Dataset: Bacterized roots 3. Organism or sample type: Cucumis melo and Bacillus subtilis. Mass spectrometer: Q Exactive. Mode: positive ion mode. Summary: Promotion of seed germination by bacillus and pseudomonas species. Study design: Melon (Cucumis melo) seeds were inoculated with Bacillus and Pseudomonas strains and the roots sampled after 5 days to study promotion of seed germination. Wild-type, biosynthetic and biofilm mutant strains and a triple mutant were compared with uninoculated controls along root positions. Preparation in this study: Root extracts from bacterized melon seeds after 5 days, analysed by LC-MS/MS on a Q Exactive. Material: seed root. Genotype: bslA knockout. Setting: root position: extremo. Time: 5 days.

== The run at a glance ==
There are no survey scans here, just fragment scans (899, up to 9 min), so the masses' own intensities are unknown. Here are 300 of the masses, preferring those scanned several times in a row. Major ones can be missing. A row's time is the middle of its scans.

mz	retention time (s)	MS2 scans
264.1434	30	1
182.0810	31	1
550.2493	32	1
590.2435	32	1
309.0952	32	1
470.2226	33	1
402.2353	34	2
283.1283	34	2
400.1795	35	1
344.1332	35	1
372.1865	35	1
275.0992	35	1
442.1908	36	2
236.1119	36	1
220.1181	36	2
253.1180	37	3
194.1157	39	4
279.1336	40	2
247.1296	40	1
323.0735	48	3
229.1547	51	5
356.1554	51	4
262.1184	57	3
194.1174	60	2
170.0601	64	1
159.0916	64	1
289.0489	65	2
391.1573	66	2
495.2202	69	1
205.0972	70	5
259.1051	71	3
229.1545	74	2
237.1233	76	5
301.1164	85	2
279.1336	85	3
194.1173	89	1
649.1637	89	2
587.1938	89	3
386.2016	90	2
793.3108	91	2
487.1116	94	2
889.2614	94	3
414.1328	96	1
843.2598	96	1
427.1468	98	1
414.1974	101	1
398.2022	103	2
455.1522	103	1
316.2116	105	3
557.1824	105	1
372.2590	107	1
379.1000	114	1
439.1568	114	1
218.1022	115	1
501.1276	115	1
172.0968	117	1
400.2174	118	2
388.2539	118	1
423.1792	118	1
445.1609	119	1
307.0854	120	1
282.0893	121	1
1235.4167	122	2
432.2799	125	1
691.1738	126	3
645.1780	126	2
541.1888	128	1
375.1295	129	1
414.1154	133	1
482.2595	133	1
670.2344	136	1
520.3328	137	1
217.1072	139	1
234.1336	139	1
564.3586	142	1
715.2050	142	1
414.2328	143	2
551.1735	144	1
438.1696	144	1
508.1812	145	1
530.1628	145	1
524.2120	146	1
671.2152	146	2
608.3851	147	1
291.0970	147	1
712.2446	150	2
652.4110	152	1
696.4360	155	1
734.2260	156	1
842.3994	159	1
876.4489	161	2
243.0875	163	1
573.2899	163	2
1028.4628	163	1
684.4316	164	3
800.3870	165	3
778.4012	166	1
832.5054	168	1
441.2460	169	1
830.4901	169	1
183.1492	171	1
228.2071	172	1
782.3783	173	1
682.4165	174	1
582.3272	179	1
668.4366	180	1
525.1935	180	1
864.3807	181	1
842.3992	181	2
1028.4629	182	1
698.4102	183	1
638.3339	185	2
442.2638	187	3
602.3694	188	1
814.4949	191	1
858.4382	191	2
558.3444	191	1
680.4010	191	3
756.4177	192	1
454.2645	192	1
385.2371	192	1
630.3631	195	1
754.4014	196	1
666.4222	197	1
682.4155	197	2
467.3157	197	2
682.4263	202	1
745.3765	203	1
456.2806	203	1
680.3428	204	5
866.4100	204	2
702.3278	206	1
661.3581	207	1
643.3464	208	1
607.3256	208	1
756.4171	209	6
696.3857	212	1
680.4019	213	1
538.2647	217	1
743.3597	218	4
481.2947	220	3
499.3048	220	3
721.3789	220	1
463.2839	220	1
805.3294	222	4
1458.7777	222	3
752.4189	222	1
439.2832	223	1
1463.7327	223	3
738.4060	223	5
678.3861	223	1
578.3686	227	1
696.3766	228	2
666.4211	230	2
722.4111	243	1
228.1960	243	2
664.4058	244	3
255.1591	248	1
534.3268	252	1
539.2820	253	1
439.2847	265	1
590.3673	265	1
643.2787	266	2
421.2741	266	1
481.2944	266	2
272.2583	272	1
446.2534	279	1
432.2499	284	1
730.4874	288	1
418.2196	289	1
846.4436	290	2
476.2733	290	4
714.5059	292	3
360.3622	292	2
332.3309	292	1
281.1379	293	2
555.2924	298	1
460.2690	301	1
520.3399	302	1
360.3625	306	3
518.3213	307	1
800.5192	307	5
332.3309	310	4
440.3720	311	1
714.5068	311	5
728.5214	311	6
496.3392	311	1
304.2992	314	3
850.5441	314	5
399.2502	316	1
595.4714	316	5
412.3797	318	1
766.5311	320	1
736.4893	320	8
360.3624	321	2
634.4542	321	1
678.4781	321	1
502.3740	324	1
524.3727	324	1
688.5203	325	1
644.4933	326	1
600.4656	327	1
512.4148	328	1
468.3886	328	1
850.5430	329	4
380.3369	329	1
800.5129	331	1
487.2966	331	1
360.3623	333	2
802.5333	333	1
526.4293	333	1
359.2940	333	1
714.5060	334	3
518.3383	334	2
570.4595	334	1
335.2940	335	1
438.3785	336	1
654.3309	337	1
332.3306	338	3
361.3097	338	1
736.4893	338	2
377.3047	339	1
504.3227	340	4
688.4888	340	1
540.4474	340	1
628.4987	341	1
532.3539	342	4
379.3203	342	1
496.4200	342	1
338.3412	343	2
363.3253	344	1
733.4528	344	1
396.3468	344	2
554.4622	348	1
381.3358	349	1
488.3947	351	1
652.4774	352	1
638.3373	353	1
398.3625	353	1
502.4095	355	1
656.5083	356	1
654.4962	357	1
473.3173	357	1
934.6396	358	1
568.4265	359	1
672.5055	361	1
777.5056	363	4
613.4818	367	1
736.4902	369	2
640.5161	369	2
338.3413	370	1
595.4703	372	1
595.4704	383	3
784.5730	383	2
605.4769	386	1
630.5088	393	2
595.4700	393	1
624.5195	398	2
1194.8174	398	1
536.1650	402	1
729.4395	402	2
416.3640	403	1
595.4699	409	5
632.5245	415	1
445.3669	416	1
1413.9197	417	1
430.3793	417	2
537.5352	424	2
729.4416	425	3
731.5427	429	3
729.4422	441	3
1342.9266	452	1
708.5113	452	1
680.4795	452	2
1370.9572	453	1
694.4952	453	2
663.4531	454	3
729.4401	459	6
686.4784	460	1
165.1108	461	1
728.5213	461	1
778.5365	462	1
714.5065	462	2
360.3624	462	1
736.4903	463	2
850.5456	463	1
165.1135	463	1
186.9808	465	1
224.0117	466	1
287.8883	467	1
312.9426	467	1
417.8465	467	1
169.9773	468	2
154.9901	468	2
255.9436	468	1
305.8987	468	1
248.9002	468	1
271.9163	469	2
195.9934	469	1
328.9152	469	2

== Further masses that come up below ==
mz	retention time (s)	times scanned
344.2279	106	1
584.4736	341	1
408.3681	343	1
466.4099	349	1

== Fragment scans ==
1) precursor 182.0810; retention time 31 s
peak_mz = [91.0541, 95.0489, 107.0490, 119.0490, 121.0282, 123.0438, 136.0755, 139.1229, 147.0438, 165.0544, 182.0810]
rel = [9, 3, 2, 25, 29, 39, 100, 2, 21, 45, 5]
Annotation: C9H11NO3, seen as [M+H]+. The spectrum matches Tyrosine, C(N)(Cc1ccc(O)cc1)C(=O)O (MSI level 2). Class: Carboxylic acids and derivatives.
Peak formulas, by exact mass: 182.0810 precursor; 165.0544 C9H9O3+ (loss of NH3); 147.0438 C9H7O2+ (loss of H2O + NH3); 136.0755 C8H10NO+ (loss of CH2O2); 123.0438 C7H7O2+ (loss of C2H5NO); 119.0490 C8H7O+ (loss of CH5NO2); 107.0490 C7H7O+ (loss of C2H5NO2); 95.0489 C6H7O+ (loss of C3H5NO2); 91.0541 C7H7+ (loss of C2H5NO3)

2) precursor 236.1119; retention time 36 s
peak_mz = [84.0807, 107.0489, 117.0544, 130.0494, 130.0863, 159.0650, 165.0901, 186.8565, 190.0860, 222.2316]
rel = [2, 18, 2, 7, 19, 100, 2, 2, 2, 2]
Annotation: [M+NH4]+ of C9H14O6, probably triacetin, CC(=O)OCC(COC(C)=O)OC(C)=O.
Peak formulas, by exact mass: 159.0650 C7H11O4+ (loss of C2H7NO2); 107.0489 C7H7O+
Possible structures for C9H14O6 [M+NH4]+ (probability): 0.89 triacetin, CC(=O)OCC(COC(C)=O)OC(C)=O; 0.04 1,1-diacetyloxypropan-2-yl acetate, CC(=O)OC(C)C(OC(C)=O)OC(C)=O; 0.07 not listed

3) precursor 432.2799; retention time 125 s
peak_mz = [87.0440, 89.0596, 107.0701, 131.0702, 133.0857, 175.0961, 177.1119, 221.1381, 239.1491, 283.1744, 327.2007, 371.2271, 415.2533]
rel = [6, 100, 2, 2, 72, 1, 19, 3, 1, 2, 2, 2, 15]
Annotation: [M+NH4]+ of C18H38O10, probably Nonaethylene glycol, OCCOCCOCCOCCOCCOCCOCCOCCOCCO. Likely class: Organooxygen compounds.
Peak formulas, by exact mass: 415.2533 C18H39O10+ (loss of NH3); 177.1119 C8H17O4+; 133.0857 C6H13O3+; 89.0596 C4H9O2+; 87.0440 C4H7O2+
Possible structures for C18H38O10 [M+NH4]+ (probability): 0.88 Nonaethylene glycol, OCCOCCOCCOCCOCCOCCOCCOCCOCCO; 0.12 not listed

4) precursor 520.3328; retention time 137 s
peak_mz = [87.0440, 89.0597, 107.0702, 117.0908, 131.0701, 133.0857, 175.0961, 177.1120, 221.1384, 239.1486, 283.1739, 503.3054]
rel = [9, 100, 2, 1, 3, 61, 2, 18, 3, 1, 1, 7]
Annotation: [M+NH4]+ of undecaethylene glycol (C22H46O12); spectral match. C(COCCOCCOCCOCCOCCO)OCCOCCOCCOCCOCCO. (Organic oxygen compounds / Organooxygen compounds).
Peak formulas, by exact mass: 503.3054 C22H47O12+ (loss of NH3); 221.1384 C10H21O5+; 177.1120 C8H17O4+; 175.0961 C8H15O4+; 133.0857 C6H13O3+; 131.0701 C6H11O3+; 89.0597 C4H9O2+; 87.0440 C4H7O2+

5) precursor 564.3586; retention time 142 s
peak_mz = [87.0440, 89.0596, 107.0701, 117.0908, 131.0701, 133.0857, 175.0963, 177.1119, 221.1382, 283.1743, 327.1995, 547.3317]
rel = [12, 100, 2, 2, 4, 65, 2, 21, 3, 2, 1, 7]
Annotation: [M+NH4]+ of dodecaethylene glycol (C24H50O13); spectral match. OCCOCCOCCOCCOCCOCCOCCOCCOCCOCCOCCOCCO. Belongs to Organic oxygen compounds > Organooxygen compounds.
Peak formulas, by exact mass: 547.3317 C24H51O13+ (loss of NH3); 221.1382 C10H21O5+; 177.1119 C8H17O4+; 175.0963 C8H15O4+; 133.0857 C6H13O3+; 131.0701 C6H11O3+; 117.0908 C6H13O2+; 89.0596 C4H9O2+; 87.0440 C4H7O2+

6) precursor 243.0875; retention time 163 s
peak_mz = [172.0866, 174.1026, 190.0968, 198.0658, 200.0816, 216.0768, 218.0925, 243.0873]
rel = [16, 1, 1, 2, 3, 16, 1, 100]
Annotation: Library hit: lumichrome; C12H10N4O2; [M+H]+; Cc1cc2nc3nc(O)nc(O)c3nc2cc1C. A positional isomer or stereoisomer could give the same spectrum. Class: Organoheterocyclic compounds > Pteridines and derivatives.
Peak formulas, by exact mass: 243.0873 precursor; 216.0768 C11H10N3O2+ (loss of HCN); 200.0816 C11H10N3O+ (loss of HNCO); 198.0658 C11H8N3O+ (loss of CH3NO); 172.0866 C10H10N3+ (loss of C2HNO2)

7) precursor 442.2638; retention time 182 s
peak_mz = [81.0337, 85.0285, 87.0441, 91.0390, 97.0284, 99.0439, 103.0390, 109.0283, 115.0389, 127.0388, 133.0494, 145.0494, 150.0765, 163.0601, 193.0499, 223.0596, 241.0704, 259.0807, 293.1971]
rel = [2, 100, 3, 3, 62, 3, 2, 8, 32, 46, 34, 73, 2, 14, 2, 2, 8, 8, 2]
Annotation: C19H36O10, seen as [M+NH4]+. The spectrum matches 2-octoxy-6-[[(2S,3R,4S,5R)-3,4,5-trihydroxyoxan-2-yl]oxymethyl]oxane-3,4,5-triol, CCCCCCCCOC1OC(COC2OCC(O)C(O)C2O)C(O)C(O)C1O (MSI level 2). Isomers are not excluded. Belongs to Lipids and lipid-like molecules / Fatty Acyls.
Peak formulas, by exact mass: 241.0704 C11H13O6+; 223.0596 C11H11O5+; 193.0499 C10H9O4+; 163.0601 C6H11O5+; 150.0765 C5H12NO4+; 145.0494 C6H9O4+; 133.0494 C5H9O4+; 127.0388 C6H7O3+; 115.0389 C5H7O3+; 109.0283 C6H5O2+; 103.0390 C4H7O3+; 99.0439 C5H7O2+; 97.0284 C5H5O2+; 91.0390 C3H7O3+; 87.0441 C4H7O2+; 85.0285 C4H5O2+

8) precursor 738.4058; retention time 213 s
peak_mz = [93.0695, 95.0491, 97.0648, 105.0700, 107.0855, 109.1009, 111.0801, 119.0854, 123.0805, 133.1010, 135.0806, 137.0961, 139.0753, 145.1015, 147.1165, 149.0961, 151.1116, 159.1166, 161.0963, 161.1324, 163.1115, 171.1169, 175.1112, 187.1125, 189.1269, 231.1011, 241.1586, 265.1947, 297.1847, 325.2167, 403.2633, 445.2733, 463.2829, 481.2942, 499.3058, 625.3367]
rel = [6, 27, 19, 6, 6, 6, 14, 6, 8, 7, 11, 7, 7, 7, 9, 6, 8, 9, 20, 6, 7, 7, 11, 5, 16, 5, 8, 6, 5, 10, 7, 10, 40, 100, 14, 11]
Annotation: Cucurbitacin B 2-O-beta-D-glucoside, C38H56O13, [M+NH4]+, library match (level 2). SMILES CC(=O)OC(C)(C)C=CC(=O)C(C)(O)C1C(O)CC2(C)C3CC=C4C(CC(OC5OC(CO)C(O)C(O)C5O)C(=O)C4(C)C)C3(C)C(=O)CC12C Stereochemistry is not determined. Belongs to Steroids and steroid derivatives.
Peak formulas, by exact mass: 481.2942 C30H41O5+; 403.2633 C28H35O2+; 325.2167 C22H29O2+; 297.1847 C20H25O2+; 265.1947 C20H25+; 241.1586 C17H21O+; 231.1011 C14H15O3+; 189.1269 C13H17O+; 187.1125 C13H15O+; 175.1112 C12H15O+; 171.1169 C13H15+; 163.1115 C11H15O+; 161.1324 C12H17+; 161.0963 C11H13O+; 159.1166 C12H15+; 151.1116 C10H15O+; 149.0961 C10H13O+; 147.1165 C11H15+; 145.1015 C11H13+; 139.0753 C8H11O2+; 137.0961 C9H13O+; 135.0806 C9H11O+; 133.1010 C10H13+; 123.0805 C8H11O+; 119.0854 C9H11+; 111.0801 C7H11O+; 109.1009 C8H13+; 107.0855 C8H11+; 97.0648 C6H9O+; 95.0491 C6H7O+

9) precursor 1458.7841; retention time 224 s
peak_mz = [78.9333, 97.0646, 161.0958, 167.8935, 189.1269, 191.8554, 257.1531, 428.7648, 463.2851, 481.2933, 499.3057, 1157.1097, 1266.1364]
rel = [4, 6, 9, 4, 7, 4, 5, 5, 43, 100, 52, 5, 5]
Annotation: Comes out with scan 8, and together they fit one molecule, C38H56O13, as [M+NH4]+ there and [2M+NH4]+ here. Likely Cucurbitacin B 2-O-beta-D-glucoside, CC(=O)OC(C)(C)C=CC(=O)C(C)(O)C1C(O)CC2(C)C3CC=C4C(CC(OC5OC(CO)C(O)C(O)C5O)C(=O)C4(C)C)C3(C)C(=O)CC12C or a close isomer (C38H56O13, [2M+NH4]+). Likely class: Steroids and steroid derivatives. This ion alone may not settle the call.
Peak formulas, by exact mass: 499.3057 C30H43O6+; 481.2933 C30H41O5+; 463.2851 C30H39O4+; 257.1531 C17H21O2+; 189.1269 C13H17O+; 161.0958 C11H13O+; 97.0646 C6H9O+

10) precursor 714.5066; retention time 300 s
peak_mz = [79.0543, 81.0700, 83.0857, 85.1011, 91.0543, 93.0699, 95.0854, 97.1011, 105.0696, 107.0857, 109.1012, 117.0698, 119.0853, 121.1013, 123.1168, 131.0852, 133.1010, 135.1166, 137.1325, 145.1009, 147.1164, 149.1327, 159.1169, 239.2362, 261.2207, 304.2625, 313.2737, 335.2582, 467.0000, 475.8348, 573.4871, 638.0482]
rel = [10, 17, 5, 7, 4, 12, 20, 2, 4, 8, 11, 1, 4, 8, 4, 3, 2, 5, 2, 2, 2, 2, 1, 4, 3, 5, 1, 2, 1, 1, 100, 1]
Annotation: PE 34:3, C39H72NO8P, [M+H]+; phosphatidylethanolamine by its class-specific fragments. Only the total of carbons and double bonds is known.
Peak formulas, by exact mass: 573.4871 C37H65O4+; 304.2625 C20H34NO+; 135.1166 C10H15+; 123.1168 C9H15+; 121.1013 C9H13+; 119.0853 C9H11+; 109.1012 C8H13+; 107.0857 C8H11+; 95.0854 C7H11+; 93.0699 C7H9+; 85.1011 C6H13+; 83.0857 C6H11+; 81.0700 C6H9+; 79.0543 C6H7+

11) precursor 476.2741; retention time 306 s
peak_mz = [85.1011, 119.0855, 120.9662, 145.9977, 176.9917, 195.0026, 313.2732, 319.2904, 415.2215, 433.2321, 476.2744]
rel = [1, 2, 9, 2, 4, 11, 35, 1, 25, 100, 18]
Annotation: C21H44NO7P, seen as [M+Na]+: LPE 16:0. The spectrum gives chain length, not branching or attachment site. Compound class: lysophosphatidylethanolamine.
Peak formulas, by exact mass: 476.2744 precursor; 433.2321 C19H39NaO7P+ (loss of C2H5N); 415.2215 C19H37NaO6P+ (loss of C2H7NO); 313.2732 C19H37O3+; 195.0026 C3H9NaO6P+; 176.9917 C3H7NaO5P+; 145.9977 C2H6NNaO3P+; 85.1011 C6H13+

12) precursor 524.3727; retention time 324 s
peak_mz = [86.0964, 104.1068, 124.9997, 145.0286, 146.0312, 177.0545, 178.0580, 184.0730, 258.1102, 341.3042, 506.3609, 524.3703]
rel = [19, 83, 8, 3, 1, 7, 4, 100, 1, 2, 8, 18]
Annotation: Lipid: LPC 18:0 (C26H54NO7P, [M+H]+). Branching and the place of the chain on the backbone are not determined.
Peak formulas, by exact mass: 524.3703 precursor; 506.3609 C26H53NO6P+ (loss of H2O); 184.0730 C5H15NO4P+; 177.0545 C10H9O3+; 124.9997 C2H6O4P+; 104.1068 C5H14NO+; 86.0964 C5H12N+

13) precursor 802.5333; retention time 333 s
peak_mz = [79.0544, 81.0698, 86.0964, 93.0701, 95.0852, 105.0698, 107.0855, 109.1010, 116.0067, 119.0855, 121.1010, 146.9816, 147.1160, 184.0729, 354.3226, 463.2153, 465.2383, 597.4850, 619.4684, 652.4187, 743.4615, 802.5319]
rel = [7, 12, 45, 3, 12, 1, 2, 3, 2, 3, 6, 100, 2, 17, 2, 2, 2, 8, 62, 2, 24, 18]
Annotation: Lipid PC 36:5 (C44H78NO8P, [M+Na]+); chains and positions are not fixed.
Peak formulas, by exact mass: 802.5319 precursor; 743.4615 C41H69NaO8P+ (loss of C3H9N); 146.9816 C2H5NaO4P+; 121.1010 C9H13+; 95.0852 C7H11+; 86.0964 C5H12N+; 81.0698 C6H9+; 79.0544 C6H7+

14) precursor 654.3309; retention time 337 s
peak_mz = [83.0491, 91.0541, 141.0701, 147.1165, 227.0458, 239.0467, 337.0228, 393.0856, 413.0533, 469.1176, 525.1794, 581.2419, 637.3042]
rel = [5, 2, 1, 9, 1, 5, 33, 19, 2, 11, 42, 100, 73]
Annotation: [M+NH4]+ of C33H50O8P2; best candidate, uncertain: CC(C)(C)c1ccc(OP2(=O)OCC3(CO2)COP(=O)(Oc2ccc(C(C)(C)C)cc2C(C)(C)C)OC3)c(C(C)(C)C)c1. Likely class: Organic phosphoric acids and derivatives.
Peak formulas, by exact mass: 637.3042 C33H51O8P2+ (loss of NH3); 581.2419 C29H43O8P2+ (loss of C4H11N); 525.1794 C25H35O8P2+; 469.1176 C21H27O8P2+; 393.0856 C15H23O8P2+; 337.0228 C11H15O8P2+; 239.0467 C11H12O4P+; 147.1165 C11H15+; 83.0491 C5H7O+
Possible structures for C33H50O8P2 [M+NH4]+ (probability): 0.66 CC(C)(C)c1ccc(OP2(=O)OCC3(CO2)COP(=O)(Oc2ccc(C(C)(C)C)cc2C(C)(C)C)OC3)c(C(C)(C)C)c1; 0.34 not listed

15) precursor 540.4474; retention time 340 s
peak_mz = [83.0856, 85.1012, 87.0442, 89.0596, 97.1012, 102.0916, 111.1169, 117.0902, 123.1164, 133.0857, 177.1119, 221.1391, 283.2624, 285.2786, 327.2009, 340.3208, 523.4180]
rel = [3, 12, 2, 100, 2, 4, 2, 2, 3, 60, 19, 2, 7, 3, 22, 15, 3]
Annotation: [M+NH4]+ of C28H58O8; a weak lead is CCCCCCCCCCCCCCOCCOCCOCCOCCOCCOCCOCCO or something close to it. Likely class: Organooxygen compounds.
Peak formulas, by exact mass: 327.2009 C14H31O8+; 283.2624 C18H35O2+; 85.1012 C6H13+

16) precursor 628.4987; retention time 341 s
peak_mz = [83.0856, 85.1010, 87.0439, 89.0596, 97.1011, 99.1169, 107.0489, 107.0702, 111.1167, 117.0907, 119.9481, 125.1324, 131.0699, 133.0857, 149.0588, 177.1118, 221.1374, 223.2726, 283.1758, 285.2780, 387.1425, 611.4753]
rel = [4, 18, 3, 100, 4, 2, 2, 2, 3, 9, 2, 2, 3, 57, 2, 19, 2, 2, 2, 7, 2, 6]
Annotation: [M+NH4]+ of C32H66O10; a weak lead is CCCCCCCCCCCCCCOCCOCCOCCOCCOCCOCCOCCOCCOCCO or something close to it. Likely class: Organooxygen compounds.
Peak formulas, by exact mass: 285.2780 C18H37O2+; 177.1118 C8H17O4+; 133.0857 C6H13O3+; 117.0907 C6H13O2+; 97.1011 C7H13+; 89.0596 C4H9O2+; 85.1010 C6H13+; 83.0856 C6H11+

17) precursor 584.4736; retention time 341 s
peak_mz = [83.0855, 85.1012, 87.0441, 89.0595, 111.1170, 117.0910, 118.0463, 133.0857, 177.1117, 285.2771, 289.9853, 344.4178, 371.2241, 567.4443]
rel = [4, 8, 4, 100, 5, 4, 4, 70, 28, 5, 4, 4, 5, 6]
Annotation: [M+NH4]+ of C30H62O9; a weak lead is CCCCCCCCCCCCCCOCCOCCOCCOCCOCCOCCOCCOCCO or something close to it. Likely class: Organooxygen compounds.
Peak formulas, by exact mass: 567.4443 C30H63O9+ (loss of NH3); 177.1117 C8H17O4+; 133.0857 C6H13O3+; 111.1170 C8H15+; 89.0595 C4H9O2+; 87.0441 C4H7O2+; 85.1012 C6H13+

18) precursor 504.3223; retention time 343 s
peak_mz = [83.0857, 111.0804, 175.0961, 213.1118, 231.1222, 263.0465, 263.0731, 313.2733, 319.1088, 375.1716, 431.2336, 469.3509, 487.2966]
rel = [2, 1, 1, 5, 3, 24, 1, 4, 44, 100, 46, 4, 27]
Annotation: [M+NH4]+ of C29H43O4P; best candidate, uncertain: CC(C)(C)c1cc2c(c(C(C)(C)C)c1)OP(=O)(O)Oc1c(cc(C(C)(C)C)cc1C(C)(C)C)C2.
Peak formulas, by exact mass: 487.2966 C29H44O4P+ (loss of NH3); 431.2336 C25H36O4P+ (loss of C4H11N); 375.1716 C21H28O4P+; 319.1088 C17H20O4P+; 263.0465 C13H12O4P+
Possible structures for C29H43O4P [M+NH4]+ (probability): 0.63 CC(C)(C)c1cc2c(c(C(C)(C)C)c1)OP(=O)(O)Oc1c(cc(C(C)(C)C)cc1C(C)(C)C)C2; 0.37 not listed

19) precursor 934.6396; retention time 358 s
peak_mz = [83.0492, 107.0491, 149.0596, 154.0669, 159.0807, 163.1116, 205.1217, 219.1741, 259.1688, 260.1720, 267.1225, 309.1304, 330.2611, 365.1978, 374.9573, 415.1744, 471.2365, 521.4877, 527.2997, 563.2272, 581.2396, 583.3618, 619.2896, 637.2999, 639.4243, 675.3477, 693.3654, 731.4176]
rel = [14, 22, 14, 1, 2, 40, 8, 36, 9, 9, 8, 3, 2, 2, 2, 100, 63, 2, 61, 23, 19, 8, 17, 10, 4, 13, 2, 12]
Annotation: [M+NH4]+ of C56H84O10, probably CC(C)(C)c1cc(CCC(=O)OCC(CO)(COC(=O)CCc2cc(C(C)(C)C)c(O)c(C(C)(C)C)c2)COC(=O)CCc2cc(C(C)(C)C)c(O)c(C(C)(C)C)c2)cc(C(C)(C)C)c1O.
Peak formulas, by exact mass: 637.2999 C36H45O10+; 583.3618 C35H51O7+; 581.2396 C32H37O10+; 527.2997 C31H43O7+; 471.2365 C27H35O7+; 415.1744 C23H27O7+; 267.1225 C14H19O5+; 259.1688 C17H23O2+; 219.1741 C15H23O+; 205.1217 C13H17O2+; 163.1116 C11H15O+; 149.0596 C9H9O2+; 107.0491 C7H7O+ hydroxybenzyl; 83.0492 C5H7O+
Possible structures for C56H84O10 [M+NH4]+ (probability): 0.74 CC(C)(C)c1cc(CCC(=O)OCC(CO)(COC(=O)CCc2cc(C(C)(C)C)c(O)c(C(C)(C)C)c2)COC(=O)CCc2cc(C(C)(C)C)c(O)c(C(C)(C)C)c2)cc(C(C)(C)C)c1O; 0.26 not listed

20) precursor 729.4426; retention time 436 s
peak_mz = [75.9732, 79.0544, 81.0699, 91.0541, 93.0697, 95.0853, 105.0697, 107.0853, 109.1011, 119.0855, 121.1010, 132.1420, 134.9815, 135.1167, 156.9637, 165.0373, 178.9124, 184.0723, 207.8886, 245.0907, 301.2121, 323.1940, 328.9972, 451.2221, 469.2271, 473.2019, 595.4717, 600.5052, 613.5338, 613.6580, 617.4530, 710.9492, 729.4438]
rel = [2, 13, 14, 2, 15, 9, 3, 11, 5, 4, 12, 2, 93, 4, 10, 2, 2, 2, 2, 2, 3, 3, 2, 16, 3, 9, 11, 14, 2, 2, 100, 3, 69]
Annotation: Likely CCC=CCC=CCC=CCCCCCCCC(=O)OCC(COP(=O)(O)OC)OC(=O)CCCCCCCC=CCC=CCC=CCC or a close isomer (C40H67O8P, [M+Na]+). A better scan would help confirm this.
Peak formulas, by exact mass: 729.4438 precursor; 595.4717 C39H63O4+; 134.9815 CH5NaO4P+; 121.1010 C9H13+; 119.0855 C9H11+; 109.1011 C8H13+; 107.0853 C8H11+; 95.0853 C7H11+; 93.0697 C7H9+; 81.0699 C6H9+; 79.0544 C6H7+
Possible structures for C40H67O8P [M+Na]+ (probability): 0.37 CCC=CCC=CCC=CCCCCCCCC(=O)OCC(COP(=O)(O)OC)OC(=O)CCCCCCCC=CCC=CCC=CCC; 0.05 CCC=CCC=CCC=CCC=CCCCCCCC(=O)OC(COC(=O)CCCCCCCC=CCC=CCCC)COP(=O)(O)OC; 0.58 not listed

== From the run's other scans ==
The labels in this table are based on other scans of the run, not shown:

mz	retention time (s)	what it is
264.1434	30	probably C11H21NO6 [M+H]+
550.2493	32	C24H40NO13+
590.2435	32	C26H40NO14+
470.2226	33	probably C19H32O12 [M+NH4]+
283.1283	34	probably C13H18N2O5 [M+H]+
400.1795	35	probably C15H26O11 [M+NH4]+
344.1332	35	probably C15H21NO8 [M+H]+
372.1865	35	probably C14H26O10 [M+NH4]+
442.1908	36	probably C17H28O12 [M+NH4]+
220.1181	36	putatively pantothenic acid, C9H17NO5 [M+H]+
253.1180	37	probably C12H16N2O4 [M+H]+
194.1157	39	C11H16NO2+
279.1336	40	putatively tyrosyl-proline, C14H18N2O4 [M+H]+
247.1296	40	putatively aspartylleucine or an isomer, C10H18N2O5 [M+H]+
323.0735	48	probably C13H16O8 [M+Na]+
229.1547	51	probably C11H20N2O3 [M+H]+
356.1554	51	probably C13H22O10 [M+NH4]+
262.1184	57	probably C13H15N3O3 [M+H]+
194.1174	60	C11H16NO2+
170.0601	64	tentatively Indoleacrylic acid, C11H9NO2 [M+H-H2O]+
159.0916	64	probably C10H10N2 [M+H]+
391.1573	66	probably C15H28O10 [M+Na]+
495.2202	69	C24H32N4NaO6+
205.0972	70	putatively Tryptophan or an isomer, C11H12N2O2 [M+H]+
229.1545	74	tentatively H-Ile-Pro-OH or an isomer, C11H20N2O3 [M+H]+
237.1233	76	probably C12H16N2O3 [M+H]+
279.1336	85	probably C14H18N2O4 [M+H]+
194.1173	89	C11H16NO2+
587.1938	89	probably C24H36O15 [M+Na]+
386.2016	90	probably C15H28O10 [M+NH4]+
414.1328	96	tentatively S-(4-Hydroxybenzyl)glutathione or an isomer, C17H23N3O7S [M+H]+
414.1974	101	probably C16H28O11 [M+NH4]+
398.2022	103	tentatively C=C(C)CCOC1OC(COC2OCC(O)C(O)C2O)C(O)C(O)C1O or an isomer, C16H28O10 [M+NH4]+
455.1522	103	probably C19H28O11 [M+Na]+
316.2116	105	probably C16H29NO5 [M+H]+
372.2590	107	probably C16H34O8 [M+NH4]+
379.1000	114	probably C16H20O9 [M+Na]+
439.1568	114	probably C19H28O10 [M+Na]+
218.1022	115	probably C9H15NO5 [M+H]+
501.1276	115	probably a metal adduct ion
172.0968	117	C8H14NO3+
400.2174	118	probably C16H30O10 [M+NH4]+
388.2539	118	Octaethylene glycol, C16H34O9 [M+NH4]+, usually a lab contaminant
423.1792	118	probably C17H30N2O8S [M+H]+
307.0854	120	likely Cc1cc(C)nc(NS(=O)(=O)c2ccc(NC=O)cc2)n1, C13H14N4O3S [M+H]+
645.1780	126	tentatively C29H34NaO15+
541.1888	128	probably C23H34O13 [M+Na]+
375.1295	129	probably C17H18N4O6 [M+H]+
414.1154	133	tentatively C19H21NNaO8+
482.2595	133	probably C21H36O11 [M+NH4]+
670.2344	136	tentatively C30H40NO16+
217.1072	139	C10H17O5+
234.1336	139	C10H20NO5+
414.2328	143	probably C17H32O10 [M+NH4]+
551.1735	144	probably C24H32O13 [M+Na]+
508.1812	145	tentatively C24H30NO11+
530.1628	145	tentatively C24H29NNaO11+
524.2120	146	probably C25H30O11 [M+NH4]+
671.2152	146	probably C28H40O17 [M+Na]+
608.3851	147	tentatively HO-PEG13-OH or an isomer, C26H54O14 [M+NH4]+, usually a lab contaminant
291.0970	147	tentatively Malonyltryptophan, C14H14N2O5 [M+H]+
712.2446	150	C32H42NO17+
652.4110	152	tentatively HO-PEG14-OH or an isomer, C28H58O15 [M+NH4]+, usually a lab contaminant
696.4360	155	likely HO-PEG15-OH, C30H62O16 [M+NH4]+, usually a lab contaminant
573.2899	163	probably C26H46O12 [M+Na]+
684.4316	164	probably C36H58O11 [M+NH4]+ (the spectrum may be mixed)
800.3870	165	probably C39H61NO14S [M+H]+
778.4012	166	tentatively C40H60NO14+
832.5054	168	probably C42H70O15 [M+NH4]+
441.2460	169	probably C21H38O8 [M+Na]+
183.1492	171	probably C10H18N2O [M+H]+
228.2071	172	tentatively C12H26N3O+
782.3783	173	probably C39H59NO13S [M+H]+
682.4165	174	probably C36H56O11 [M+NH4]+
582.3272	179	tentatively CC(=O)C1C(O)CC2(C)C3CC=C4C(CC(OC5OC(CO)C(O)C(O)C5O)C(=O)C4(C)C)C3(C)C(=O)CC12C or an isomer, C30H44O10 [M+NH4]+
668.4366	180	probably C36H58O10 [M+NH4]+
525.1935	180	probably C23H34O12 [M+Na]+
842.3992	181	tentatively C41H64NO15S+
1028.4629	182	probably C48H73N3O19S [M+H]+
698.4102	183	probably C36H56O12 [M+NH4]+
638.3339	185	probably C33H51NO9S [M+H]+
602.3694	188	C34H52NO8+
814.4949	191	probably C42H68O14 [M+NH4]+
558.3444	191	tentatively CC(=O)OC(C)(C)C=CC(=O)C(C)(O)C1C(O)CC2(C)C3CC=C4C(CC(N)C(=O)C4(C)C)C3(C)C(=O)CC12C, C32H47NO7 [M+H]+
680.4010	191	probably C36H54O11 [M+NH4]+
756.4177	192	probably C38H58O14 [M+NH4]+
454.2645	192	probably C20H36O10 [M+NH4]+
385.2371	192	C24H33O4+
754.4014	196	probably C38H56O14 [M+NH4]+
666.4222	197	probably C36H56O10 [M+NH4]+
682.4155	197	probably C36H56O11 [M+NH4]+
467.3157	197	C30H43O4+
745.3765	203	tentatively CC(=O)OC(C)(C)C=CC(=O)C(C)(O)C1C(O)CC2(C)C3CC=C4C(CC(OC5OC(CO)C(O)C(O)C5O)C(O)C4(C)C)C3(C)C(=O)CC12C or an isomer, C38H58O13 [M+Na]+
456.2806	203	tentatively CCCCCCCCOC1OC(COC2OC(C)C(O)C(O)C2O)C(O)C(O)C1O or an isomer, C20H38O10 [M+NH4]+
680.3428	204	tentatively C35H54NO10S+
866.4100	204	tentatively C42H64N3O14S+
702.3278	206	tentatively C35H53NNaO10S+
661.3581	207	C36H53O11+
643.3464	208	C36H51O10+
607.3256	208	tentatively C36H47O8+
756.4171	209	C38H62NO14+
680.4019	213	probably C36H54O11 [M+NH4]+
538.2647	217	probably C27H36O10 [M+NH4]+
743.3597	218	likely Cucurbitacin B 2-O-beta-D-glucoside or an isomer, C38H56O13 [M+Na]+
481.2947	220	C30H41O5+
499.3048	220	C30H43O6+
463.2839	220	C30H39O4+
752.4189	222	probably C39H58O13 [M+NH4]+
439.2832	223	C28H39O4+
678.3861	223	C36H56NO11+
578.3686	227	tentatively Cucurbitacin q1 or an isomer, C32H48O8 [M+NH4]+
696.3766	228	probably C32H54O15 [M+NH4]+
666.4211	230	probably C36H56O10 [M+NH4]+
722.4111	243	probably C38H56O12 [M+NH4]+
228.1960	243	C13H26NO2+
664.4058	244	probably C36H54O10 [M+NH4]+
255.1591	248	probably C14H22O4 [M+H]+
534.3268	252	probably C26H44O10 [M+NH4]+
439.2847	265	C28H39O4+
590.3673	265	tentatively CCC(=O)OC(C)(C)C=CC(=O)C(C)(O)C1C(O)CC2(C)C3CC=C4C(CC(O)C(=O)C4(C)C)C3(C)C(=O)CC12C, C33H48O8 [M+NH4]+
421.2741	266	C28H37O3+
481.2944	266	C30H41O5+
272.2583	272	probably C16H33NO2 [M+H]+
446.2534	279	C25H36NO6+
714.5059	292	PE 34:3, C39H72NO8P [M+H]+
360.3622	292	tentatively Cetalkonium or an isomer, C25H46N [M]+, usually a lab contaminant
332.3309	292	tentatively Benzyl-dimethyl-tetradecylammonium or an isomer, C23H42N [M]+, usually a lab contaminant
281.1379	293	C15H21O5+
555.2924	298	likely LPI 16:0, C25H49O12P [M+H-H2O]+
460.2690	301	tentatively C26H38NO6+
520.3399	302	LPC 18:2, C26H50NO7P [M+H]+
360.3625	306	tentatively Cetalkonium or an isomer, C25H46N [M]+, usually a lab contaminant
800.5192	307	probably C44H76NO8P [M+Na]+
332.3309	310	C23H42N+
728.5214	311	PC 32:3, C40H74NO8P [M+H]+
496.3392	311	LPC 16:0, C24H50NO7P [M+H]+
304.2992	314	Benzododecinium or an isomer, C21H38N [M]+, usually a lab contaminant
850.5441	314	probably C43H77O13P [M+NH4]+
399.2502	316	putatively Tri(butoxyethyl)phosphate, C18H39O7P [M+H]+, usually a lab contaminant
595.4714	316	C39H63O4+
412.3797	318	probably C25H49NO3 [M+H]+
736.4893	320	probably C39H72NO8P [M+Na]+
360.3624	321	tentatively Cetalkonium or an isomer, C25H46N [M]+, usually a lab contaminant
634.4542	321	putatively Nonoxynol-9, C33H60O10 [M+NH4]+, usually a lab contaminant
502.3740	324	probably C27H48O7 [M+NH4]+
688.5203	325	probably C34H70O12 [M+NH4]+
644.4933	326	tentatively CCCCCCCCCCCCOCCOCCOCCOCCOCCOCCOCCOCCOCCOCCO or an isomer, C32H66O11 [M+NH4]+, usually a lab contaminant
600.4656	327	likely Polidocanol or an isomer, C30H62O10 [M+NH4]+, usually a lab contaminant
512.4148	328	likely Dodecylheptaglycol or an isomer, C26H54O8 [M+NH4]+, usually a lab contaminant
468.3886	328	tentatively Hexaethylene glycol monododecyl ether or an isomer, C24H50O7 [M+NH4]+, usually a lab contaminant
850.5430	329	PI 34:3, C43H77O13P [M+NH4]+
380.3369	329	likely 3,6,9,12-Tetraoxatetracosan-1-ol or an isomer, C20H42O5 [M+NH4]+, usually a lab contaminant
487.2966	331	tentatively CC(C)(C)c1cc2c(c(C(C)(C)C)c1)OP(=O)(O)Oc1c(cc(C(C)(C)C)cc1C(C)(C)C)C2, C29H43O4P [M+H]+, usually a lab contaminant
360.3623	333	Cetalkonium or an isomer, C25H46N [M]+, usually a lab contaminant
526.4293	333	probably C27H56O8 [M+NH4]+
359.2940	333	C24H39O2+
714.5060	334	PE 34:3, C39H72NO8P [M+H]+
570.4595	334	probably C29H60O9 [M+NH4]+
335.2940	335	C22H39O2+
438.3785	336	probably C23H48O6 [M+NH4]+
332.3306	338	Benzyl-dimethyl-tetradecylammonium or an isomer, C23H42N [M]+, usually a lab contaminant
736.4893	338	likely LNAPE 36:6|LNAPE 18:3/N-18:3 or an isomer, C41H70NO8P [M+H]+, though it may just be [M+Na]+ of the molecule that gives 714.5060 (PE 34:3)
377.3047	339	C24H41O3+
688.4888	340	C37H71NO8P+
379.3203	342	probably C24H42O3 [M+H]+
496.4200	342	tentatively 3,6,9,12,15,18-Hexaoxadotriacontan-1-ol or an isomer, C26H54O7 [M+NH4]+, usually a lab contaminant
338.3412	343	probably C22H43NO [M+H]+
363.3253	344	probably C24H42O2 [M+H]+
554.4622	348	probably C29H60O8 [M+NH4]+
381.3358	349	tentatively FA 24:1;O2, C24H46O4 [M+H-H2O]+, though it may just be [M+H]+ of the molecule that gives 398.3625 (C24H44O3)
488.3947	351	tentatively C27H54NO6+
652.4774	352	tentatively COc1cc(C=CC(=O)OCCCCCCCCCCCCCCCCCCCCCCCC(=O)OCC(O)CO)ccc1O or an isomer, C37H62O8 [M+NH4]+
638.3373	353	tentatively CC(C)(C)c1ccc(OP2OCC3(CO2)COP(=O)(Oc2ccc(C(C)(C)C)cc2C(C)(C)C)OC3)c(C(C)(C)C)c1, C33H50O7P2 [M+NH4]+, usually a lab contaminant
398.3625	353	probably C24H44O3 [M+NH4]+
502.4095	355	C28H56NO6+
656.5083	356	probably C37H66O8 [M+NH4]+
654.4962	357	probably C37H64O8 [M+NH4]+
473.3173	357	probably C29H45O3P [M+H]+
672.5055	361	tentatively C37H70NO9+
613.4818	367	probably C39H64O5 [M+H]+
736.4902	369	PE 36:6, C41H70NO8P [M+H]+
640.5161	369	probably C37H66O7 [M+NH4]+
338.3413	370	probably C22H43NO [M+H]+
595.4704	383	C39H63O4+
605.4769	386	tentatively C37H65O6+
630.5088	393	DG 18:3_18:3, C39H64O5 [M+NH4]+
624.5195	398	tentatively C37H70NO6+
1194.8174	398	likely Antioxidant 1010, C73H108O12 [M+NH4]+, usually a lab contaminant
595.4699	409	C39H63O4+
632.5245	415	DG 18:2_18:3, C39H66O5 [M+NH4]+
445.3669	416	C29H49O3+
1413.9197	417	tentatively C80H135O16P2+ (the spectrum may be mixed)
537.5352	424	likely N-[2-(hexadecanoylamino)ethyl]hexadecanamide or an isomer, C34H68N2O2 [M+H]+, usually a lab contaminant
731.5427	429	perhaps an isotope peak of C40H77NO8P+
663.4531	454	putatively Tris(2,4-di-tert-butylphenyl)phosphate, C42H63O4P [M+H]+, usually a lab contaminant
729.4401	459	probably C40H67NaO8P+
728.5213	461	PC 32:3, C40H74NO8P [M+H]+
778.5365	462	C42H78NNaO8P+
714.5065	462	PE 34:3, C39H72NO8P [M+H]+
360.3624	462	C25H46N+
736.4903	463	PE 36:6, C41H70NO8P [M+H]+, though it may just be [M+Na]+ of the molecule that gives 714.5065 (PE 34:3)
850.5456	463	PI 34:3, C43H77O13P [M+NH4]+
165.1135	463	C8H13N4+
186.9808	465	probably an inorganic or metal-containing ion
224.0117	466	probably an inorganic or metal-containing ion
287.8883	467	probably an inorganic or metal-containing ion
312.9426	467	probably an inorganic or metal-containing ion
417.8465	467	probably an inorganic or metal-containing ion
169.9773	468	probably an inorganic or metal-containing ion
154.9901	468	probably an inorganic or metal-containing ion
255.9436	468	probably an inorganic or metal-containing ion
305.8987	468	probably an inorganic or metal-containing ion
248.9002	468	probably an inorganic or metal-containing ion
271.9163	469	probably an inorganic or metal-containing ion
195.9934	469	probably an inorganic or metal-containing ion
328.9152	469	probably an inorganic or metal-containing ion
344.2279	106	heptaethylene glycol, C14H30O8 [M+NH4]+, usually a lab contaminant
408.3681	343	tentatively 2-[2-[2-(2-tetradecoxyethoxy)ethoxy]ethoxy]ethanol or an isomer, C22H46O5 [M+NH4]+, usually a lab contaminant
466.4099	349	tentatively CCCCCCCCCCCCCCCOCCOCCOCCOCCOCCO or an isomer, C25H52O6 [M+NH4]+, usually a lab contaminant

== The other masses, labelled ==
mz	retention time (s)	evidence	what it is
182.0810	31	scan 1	putatively Tyrosine, C9H11NO3 [M+H]+
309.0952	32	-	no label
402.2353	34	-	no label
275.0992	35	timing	probably [M+Na]+ of the molecule that gives 253.1180 (C12H16N2O4)
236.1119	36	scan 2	likely triacetin, C9H14O6 [M+NH4]+
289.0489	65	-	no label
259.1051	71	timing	probably [M+Na]+ of the molecule that gives 237.1233 (C12H16N2O3)
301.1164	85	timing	probably [M+Na]+ of the molecule that gives 279.1336 (C14H18N2O4)
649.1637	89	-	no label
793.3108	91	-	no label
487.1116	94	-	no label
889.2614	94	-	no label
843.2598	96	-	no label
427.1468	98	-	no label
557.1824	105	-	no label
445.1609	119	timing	probably [M+Na]+ of the molecule that gives 423.1792 (C17H30N2O8S)
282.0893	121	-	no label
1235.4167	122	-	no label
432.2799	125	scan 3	likely Nonaethylene glycol, C18H38O10 [M+NH4]+, usually a lab contaminant
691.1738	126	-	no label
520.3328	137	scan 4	putatively undecaethylene glycol, C22H46O12 [M+NH4]+, usually a lab contaminant
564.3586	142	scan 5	putatively dodecaethylene glycol, C24H50O13 [M+NH4]+, usually a lab contaminant
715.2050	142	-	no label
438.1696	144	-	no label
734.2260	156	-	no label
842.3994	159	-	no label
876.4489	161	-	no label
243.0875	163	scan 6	putatively lumichrome, C12H10N4O2 [M+H]+
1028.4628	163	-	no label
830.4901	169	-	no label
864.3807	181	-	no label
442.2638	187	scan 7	putatively 2-octoxy-6-[[(2S,3R,4S,5R)-3,4,5-trihydroxyoxan-2-yl]oxymethyl]oxane-3,4,5-triol or an isomer, C19H36O10 [M+NH4]+
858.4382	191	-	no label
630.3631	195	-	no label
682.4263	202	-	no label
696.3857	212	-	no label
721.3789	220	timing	probably [M+H]+ of the molecule that gives 738.4060 (putatively Cucurbitacin B 2-O-beta-D-glucoside or an isomer)
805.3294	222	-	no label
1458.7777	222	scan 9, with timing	probably [2M+NH4]+ of the molecule that gives 738.4060 (putatively Cucurbitacin B 2-O-beta-D-glucoside or an isomer)
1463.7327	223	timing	probably [2M+Na]+ of the molecule that gives 738.4060 (putatively Cucurbitacin B 2-O-beta-D-glucoside or an isomer)
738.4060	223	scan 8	putatively Cucurbitacin B 2-O-beta-D-glucoside or an isomer, C38H56O13 [M+NH4]+
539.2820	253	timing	probably [M+Na]+ of the molecule that gives 534.3268 (C26H44O10)
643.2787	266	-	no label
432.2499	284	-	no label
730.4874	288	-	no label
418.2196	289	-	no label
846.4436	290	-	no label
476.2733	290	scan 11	putatively LPE 16:0, C21H44NO7P [M+Na]+
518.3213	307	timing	probably [M+Na]+ of the molecule that gives 496.3392 (LPC 16:0)
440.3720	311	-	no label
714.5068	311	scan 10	PE 34:3, C39H72NO8P [M+H]+
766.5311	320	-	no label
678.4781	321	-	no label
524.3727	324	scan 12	LPC 18:0, C26H54NO7P [M+H]+
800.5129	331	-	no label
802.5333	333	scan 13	PC 36:5, C44H78NO8P [M+Na]+
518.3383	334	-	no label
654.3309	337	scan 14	tentatively CC(C)(C)c1ccc(OP2(=O)OCC3(CO2)COP(=O)(Oc2ccc(C(C)(C)C)cc2C(C)(C)C)OC3)c(C(C)(C)C)c1, C33H50O8P2 [M+NH4]+, usually a lab contaminant
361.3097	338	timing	probably [M+H-H2O]+ of the molecule that gives 379.3203 (C24H42O3)
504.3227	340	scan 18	tentatively CC(C)(C)c1cc2c(c(C(C)(C)C)c1)OP(=O)(O)Oc1c(cc(C(C)(C)C)cc1C(C)(C)C)C2, C29H43O4P [M+NH4]+, usually a lab contaminant
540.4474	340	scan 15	tentatively CCCCCCCCCCCCCCOCCOCCOCCOCCOCCOCCOCCO or an isomer, C28H58O8 [M+NH4]+, usually a lab contaminant
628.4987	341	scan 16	tentatively CCCCCCCCCCCCCCOCCOCCOCCOCCOCCOCCOCCOCCOCCO or an isomer, C32H66O10 [M+NH4]+, usually a lab contaminant
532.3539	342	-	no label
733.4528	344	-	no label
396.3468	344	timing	probably [M+NH4]+ of the molecule that gives 379.3203 (C24H42O3)
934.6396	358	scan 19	likely CC(C)(C)c1cc(CCC(=O)OCC(CO)(COC(=O)CCc2cc(C(C)(C)C)c(O)c(C(C)(C)C)c2)COC(=O)CCc2cc(C(C)(C)C)c(O)c(C(C)(C)C)c2)cc(C(C)(C)C)c1O, C56H84O10 [M+NH4]+, usually a lab contaminant
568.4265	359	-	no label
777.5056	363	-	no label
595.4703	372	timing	probably [M+H-H2O]+ of the molecule that gives 613.4818 (C39H64O5)
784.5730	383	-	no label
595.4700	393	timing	probably [M+H-H2O]+ of the molecule that gives 630.5088 (DG 18:3_18:3)
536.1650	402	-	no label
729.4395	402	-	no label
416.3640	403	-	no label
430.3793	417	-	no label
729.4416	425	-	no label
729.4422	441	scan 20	likely CCC=CCC=CCC=CCCCCCCCC(=O)OCC(COP(=O)(O)OC)OC(=O)CCCCCCCC=CCC=CCC=CCC or an isomer, C40H67O8P [M+Na]+
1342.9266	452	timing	probably [2M+NH4]+ of the molecule that gives 663.4531 (putatively Tris(2,4-di-tert-butylphenyl)phosphate), usually a lab contaminant
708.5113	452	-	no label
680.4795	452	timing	probably [M+NH4]+ of the molecule that gives 663.4531 (putatively Tris(2,4-di-tert-butylphenyl)phosphate), usually a lab contaminant
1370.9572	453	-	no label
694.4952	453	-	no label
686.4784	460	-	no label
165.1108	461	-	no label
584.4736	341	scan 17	tentatively CCCCCCCCCCCCCCOCCOCCOCCOCCOCCOCCOCCOCCO or an isomer, C30H62O9 [M+NH4]+, usually a lab contaminant

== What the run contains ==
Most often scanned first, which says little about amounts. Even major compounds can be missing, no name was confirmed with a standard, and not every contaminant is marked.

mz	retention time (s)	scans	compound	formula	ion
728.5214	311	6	PC 32:3	C40H74NO8P	[M+H]+
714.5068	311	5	PE 34:3	C39H72NO8P	[M+H]+
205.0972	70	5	putatively Tryptophan or an isomer	C11H12N2O2	[M+H]+
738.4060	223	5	putatively Cucurbitacin B 2-O-beta-D-glucoside or an isomer	C38H56O13	[M+NH4]+
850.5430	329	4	PI 34:3	C43H77O13P	[M+NH4]+
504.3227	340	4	tentatively CC(C)(C)c1cc2c(c(C(C)(C)C)c1)OP(=O)(O)Oc1c(cc(C(C)(C)C)cc1C(C)(C)C)C2, usually a lab contaminant	C29H43O4P	[M+NH4]+
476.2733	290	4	putatively LPE 16:0	C21H44NO7P	[M+Na]+
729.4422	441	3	likely CCC=CCC=CCC=CCCCCCCCC(=O)OCC(COP(=O)(O)OC)OC(=O)CCCCCCCC=CCC=CCC=CCC or an isomer	C40H67O8P	[M+Na]+
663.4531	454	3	putatively Tris(2,4-di-tert-butylphenyl)phosphate, usually a lab contaminant	C42H63O4P	[M+H]+
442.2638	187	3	putatively 2-octoxy-6-[[(2S,3R,4S,5R)-3,4,5-trihydroxyoxan-2-yl]oxymethyl]oxane-3,4,5-triol or an isomer	C19H36O10	[M+NH4]+
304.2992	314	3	Benzododecinium or an isomer, usually a lab contaminant	C21H38N	[M]+
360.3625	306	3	tentatively Cetalkonium or an isomer, usually a lab contaminant	C25H46N	[M]+
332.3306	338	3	Benzyl-dimethyl-tetradecylammonium or an isomer, usually a lab contaminant	C23H42N	[M]+
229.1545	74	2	tentatively H-Ile-Pro-OH or an isomer	C11H20N2O3	[M+H]+
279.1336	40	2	putatively tyrosyl-proline	C14H18N2O4	[M+H]+
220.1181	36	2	putatively pantothenic acid	C9H17NO5	[M+H]+
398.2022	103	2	tentatively C=C(C)CCOC1OC(COC2OCC(O)C(O)C2O)C(O)C(O)C1O or an isomer	C16H28O10	[M+NH4]+
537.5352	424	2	likely N-[2-(hexadecanoylamino)ethyl]hexadecanamide or an isomer, usually a lab contaminant	C34H68N2O2	[M+H]+
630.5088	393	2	DG 18:3_18:3	C39H64O5	[M+NH4]+
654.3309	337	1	tentatively CC(C)(C)c1ccc(OP2(=O)OCC3(CO2)COP(=O)(Oc2ccc(C(C)(C)C)cc2C(C)(C)C)OC3)c(C(C)(C)C)c1, usually a lab contaminant	C33H50O8P2	[M+NH4]+
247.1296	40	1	putatively aspartylleucine or an isomer	C10H18N2O5	[M+H]+
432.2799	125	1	likely Nonaethylene glycol, usually a lab contaminant	C18H38O10	[M+NH4]+
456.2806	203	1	tentatively CCCCCCCCOC1OC(COC2OC(C)C(O)C(O)C2O)C(O)C(O)C1O or an isomer	C20H38O10	[M+NH4]+
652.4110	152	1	tentatively HO-PEG14-OH or an isomer, usually a lab contaminant	C28H58O15	[M+NH4]+
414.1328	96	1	tentatively S-(4-Hydroxybenzyl)glutathione or an isomer	C17H23N3O7S	[M+H]+
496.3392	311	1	LPC 16:0	C24H50NO7P	[M+H]+
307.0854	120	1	likely Cc1cc(C)nc(NS(=O)(=O)c2ccc(NC=O)cc2)n1	C13H14N4O3S	[M+H]+
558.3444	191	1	tentatively CC(=O)OC(C)(C)C=CC(=O)C(C)(O)C1C(O)CC2(C)C3CC=C4C(CC(N)C(=O)C4(C)C)C3(C)C(=O)CC12C	C32H47NO7	[M+H]+
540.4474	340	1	tentatively CCCCCCCCCCCCCCOCCOCCOCCOCCOCCOCCOCCO or an isomer, usually a lab contaminant	C28H58O8	[M+NH4]+
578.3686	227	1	tentatively Cucurbitacin q1 or an isomer	C32H48O8	[M+NH4]+
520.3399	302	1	LPC 18:2	C26H50NO7P	[M+H]+
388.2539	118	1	Octaethylene glycol, usually a lab contaminant	C16H34O9	[M+NH4]+
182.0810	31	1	putatively Tyrosine	C9H11NO3	[M+H]+
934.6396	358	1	likely CC(C)(C)c1cc(CCC(=O)OCC(CO)(COC(=O)CCc2cc(C(C)(C)C)c(O)c(C(C)(C)C)c2)COC(=O)CCc2cc(C(C)(C)C)c(O)c(C(C)(C)C)c2)cc(C(C)(C)C)c1O, usually a lab contaminant	C56H84O10	[M+NH4]+
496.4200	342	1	tentatively 3,6,9,12,15,18-Hexaoxadotriacontan-1-ol or an isomer, usually a lab contaminant	C26H54O7	[M+NH4]+
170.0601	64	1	tentatively Indoleacrylic acid	C11H9NO2	[M+H-H2O]+
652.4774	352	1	tentatively COc1cc(C=CC(=O)OCCCCCCCCCCCCCCCCCCCCCCCC(=O)OCC(O)CO)ccc1O or an isomer	C37H62O8	[M+NH4]+
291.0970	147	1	tentatively Malonyltryptophan	C14H14N2O5	[M+H]+
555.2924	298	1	likely LPI 16:0	C25H49O12P	[M+H-H2O]+
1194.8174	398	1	likely Antioxidant 1010, usually a lab contaminant	C73H108O12	[M+NH4]+
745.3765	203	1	tentatively CC(=O)OC(C)(C)C=CC(=O)C(C)(O)C1C(O)CC2(C)C3CC=C4C(CC(OC5OC(CO)C(O)C(O)C5O)C(O)C4(C)C)C3(C)C(=O)CC12C or an isomer	C38H58O13	[M+Na]+
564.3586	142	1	putatively dodecaethylene glycol, usually a lab contaminant	C24H50O13	[M+NH4]+
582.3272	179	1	tentatively CC(=O)C1C(O)CC2(C)C3CC=C4C(CC(OC5OC(CO)C(O)C(O)C5O)C(=O)C4(C)C)C3(C)C(=O)CC12C or an isomer	C30H44O10	[M+NH4]+
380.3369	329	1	likely 3,6,9,12-Tetraoxatetracosan-1-ol or an isomer, usually a lab contaminant	C20H42O5	[M+NH4]+
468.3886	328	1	tentatively Hexaethylene glycol monododecyl ether or an isomer, usually a lab contaminant	C24H50O7	[M+NH4]+
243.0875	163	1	putatively lumichrome	C12H10N4O2	[M+H]+
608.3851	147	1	tentatively HO-PEG13-OH or an isomer, usually a lab contaminant	C26H54O14	[M+NH4]+
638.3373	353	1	tentatively CC(C)(C)c1ccc(OP2OCC3(CO2)COP(=O)(Oc2ccc(C(C)(C)C)cc2C(C)(C)C)OC3)c(C(C)(C)C)c1, usually a lab contaminant	C33H50O7P2	[M+NH4]+
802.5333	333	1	PC 36:5	C44H78NO8P	[M+Na]+
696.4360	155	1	likely HO-PEG15-OH, usually a lab contaminant	C30H62O16	[M+NH4]+
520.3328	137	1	putatively undecaethylene glycol, usually a lab contaminant	C22H46O12	[M+NH4]+
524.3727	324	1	LPC 18:0	C26H54NO7P	[M+H]+
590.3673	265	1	tentatively CCC(=O)OC(C)(C)C=CC(=O)C(C)(O)C1C(O)CC2(C)C3CC=C4C(CC(O)C(=O)C4(C)C)C3(C)C(=O)CC12C	C33H48O8	[M+NH4]+
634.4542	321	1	putatively Nonoxynol-9, usually a lab contaminant	C33H60O10	[M+NH4]+
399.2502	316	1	putatively Tri(butoxyethyl)phosphate, usually a lab contaminant	C18H39O7P	[M+H]+
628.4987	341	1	tentatively CCCCCCCCCCCCCCOCCOCCOCCOCCOCCOCCOCCOCCOCCO or an isomer, usually a lab contaminant	C32H66O10	[M+NH4]+
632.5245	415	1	DG 18:2_18:3	C39H66O5	[M+NH4]+
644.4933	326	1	tentatively CCCCCCCCCCCCOCCOCCOCCOCCOCCOCCOCCOCCOCCOCCO or an isomer, usually a lab contaminant	C32H66O11	[M+NH4]+
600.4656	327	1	likely Polidocanol or an isomer, usually a lab contaminant	C30H62O10	[M+NH4]+
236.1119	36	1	likely triacetin	C9H14O6	[M+NH4]+
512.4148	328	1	likely Dodecylheptaglycol or an isomer, usually a lab contaminant	C26H54O8	[M+NH4]+
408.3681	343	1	tentatively 2-[2-[2-(2-tetradecoxyethoxy)ethoxy]ethoxy]ethanol or an isomer, usually a lab contaminant	C22H46O5	[M+NH4]+
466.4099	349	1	tentatively CCCCCCCCCCCCCCCOCCOCCOCCOCCOCCO or an isomer, usually a lab contaminant	C25H52O6	[M+NH4]+
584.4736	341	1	tentatively CCCCCCCCCCCCCCOCCOCCOCCOCCOCCOCCOCCOCCO or an isomer, usually a lab contaminant	C30H62O9	[M+NH4]+
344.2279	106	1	heptaethylene glycol, usually a lab contaminant	C14H30O8	[M+NH4]+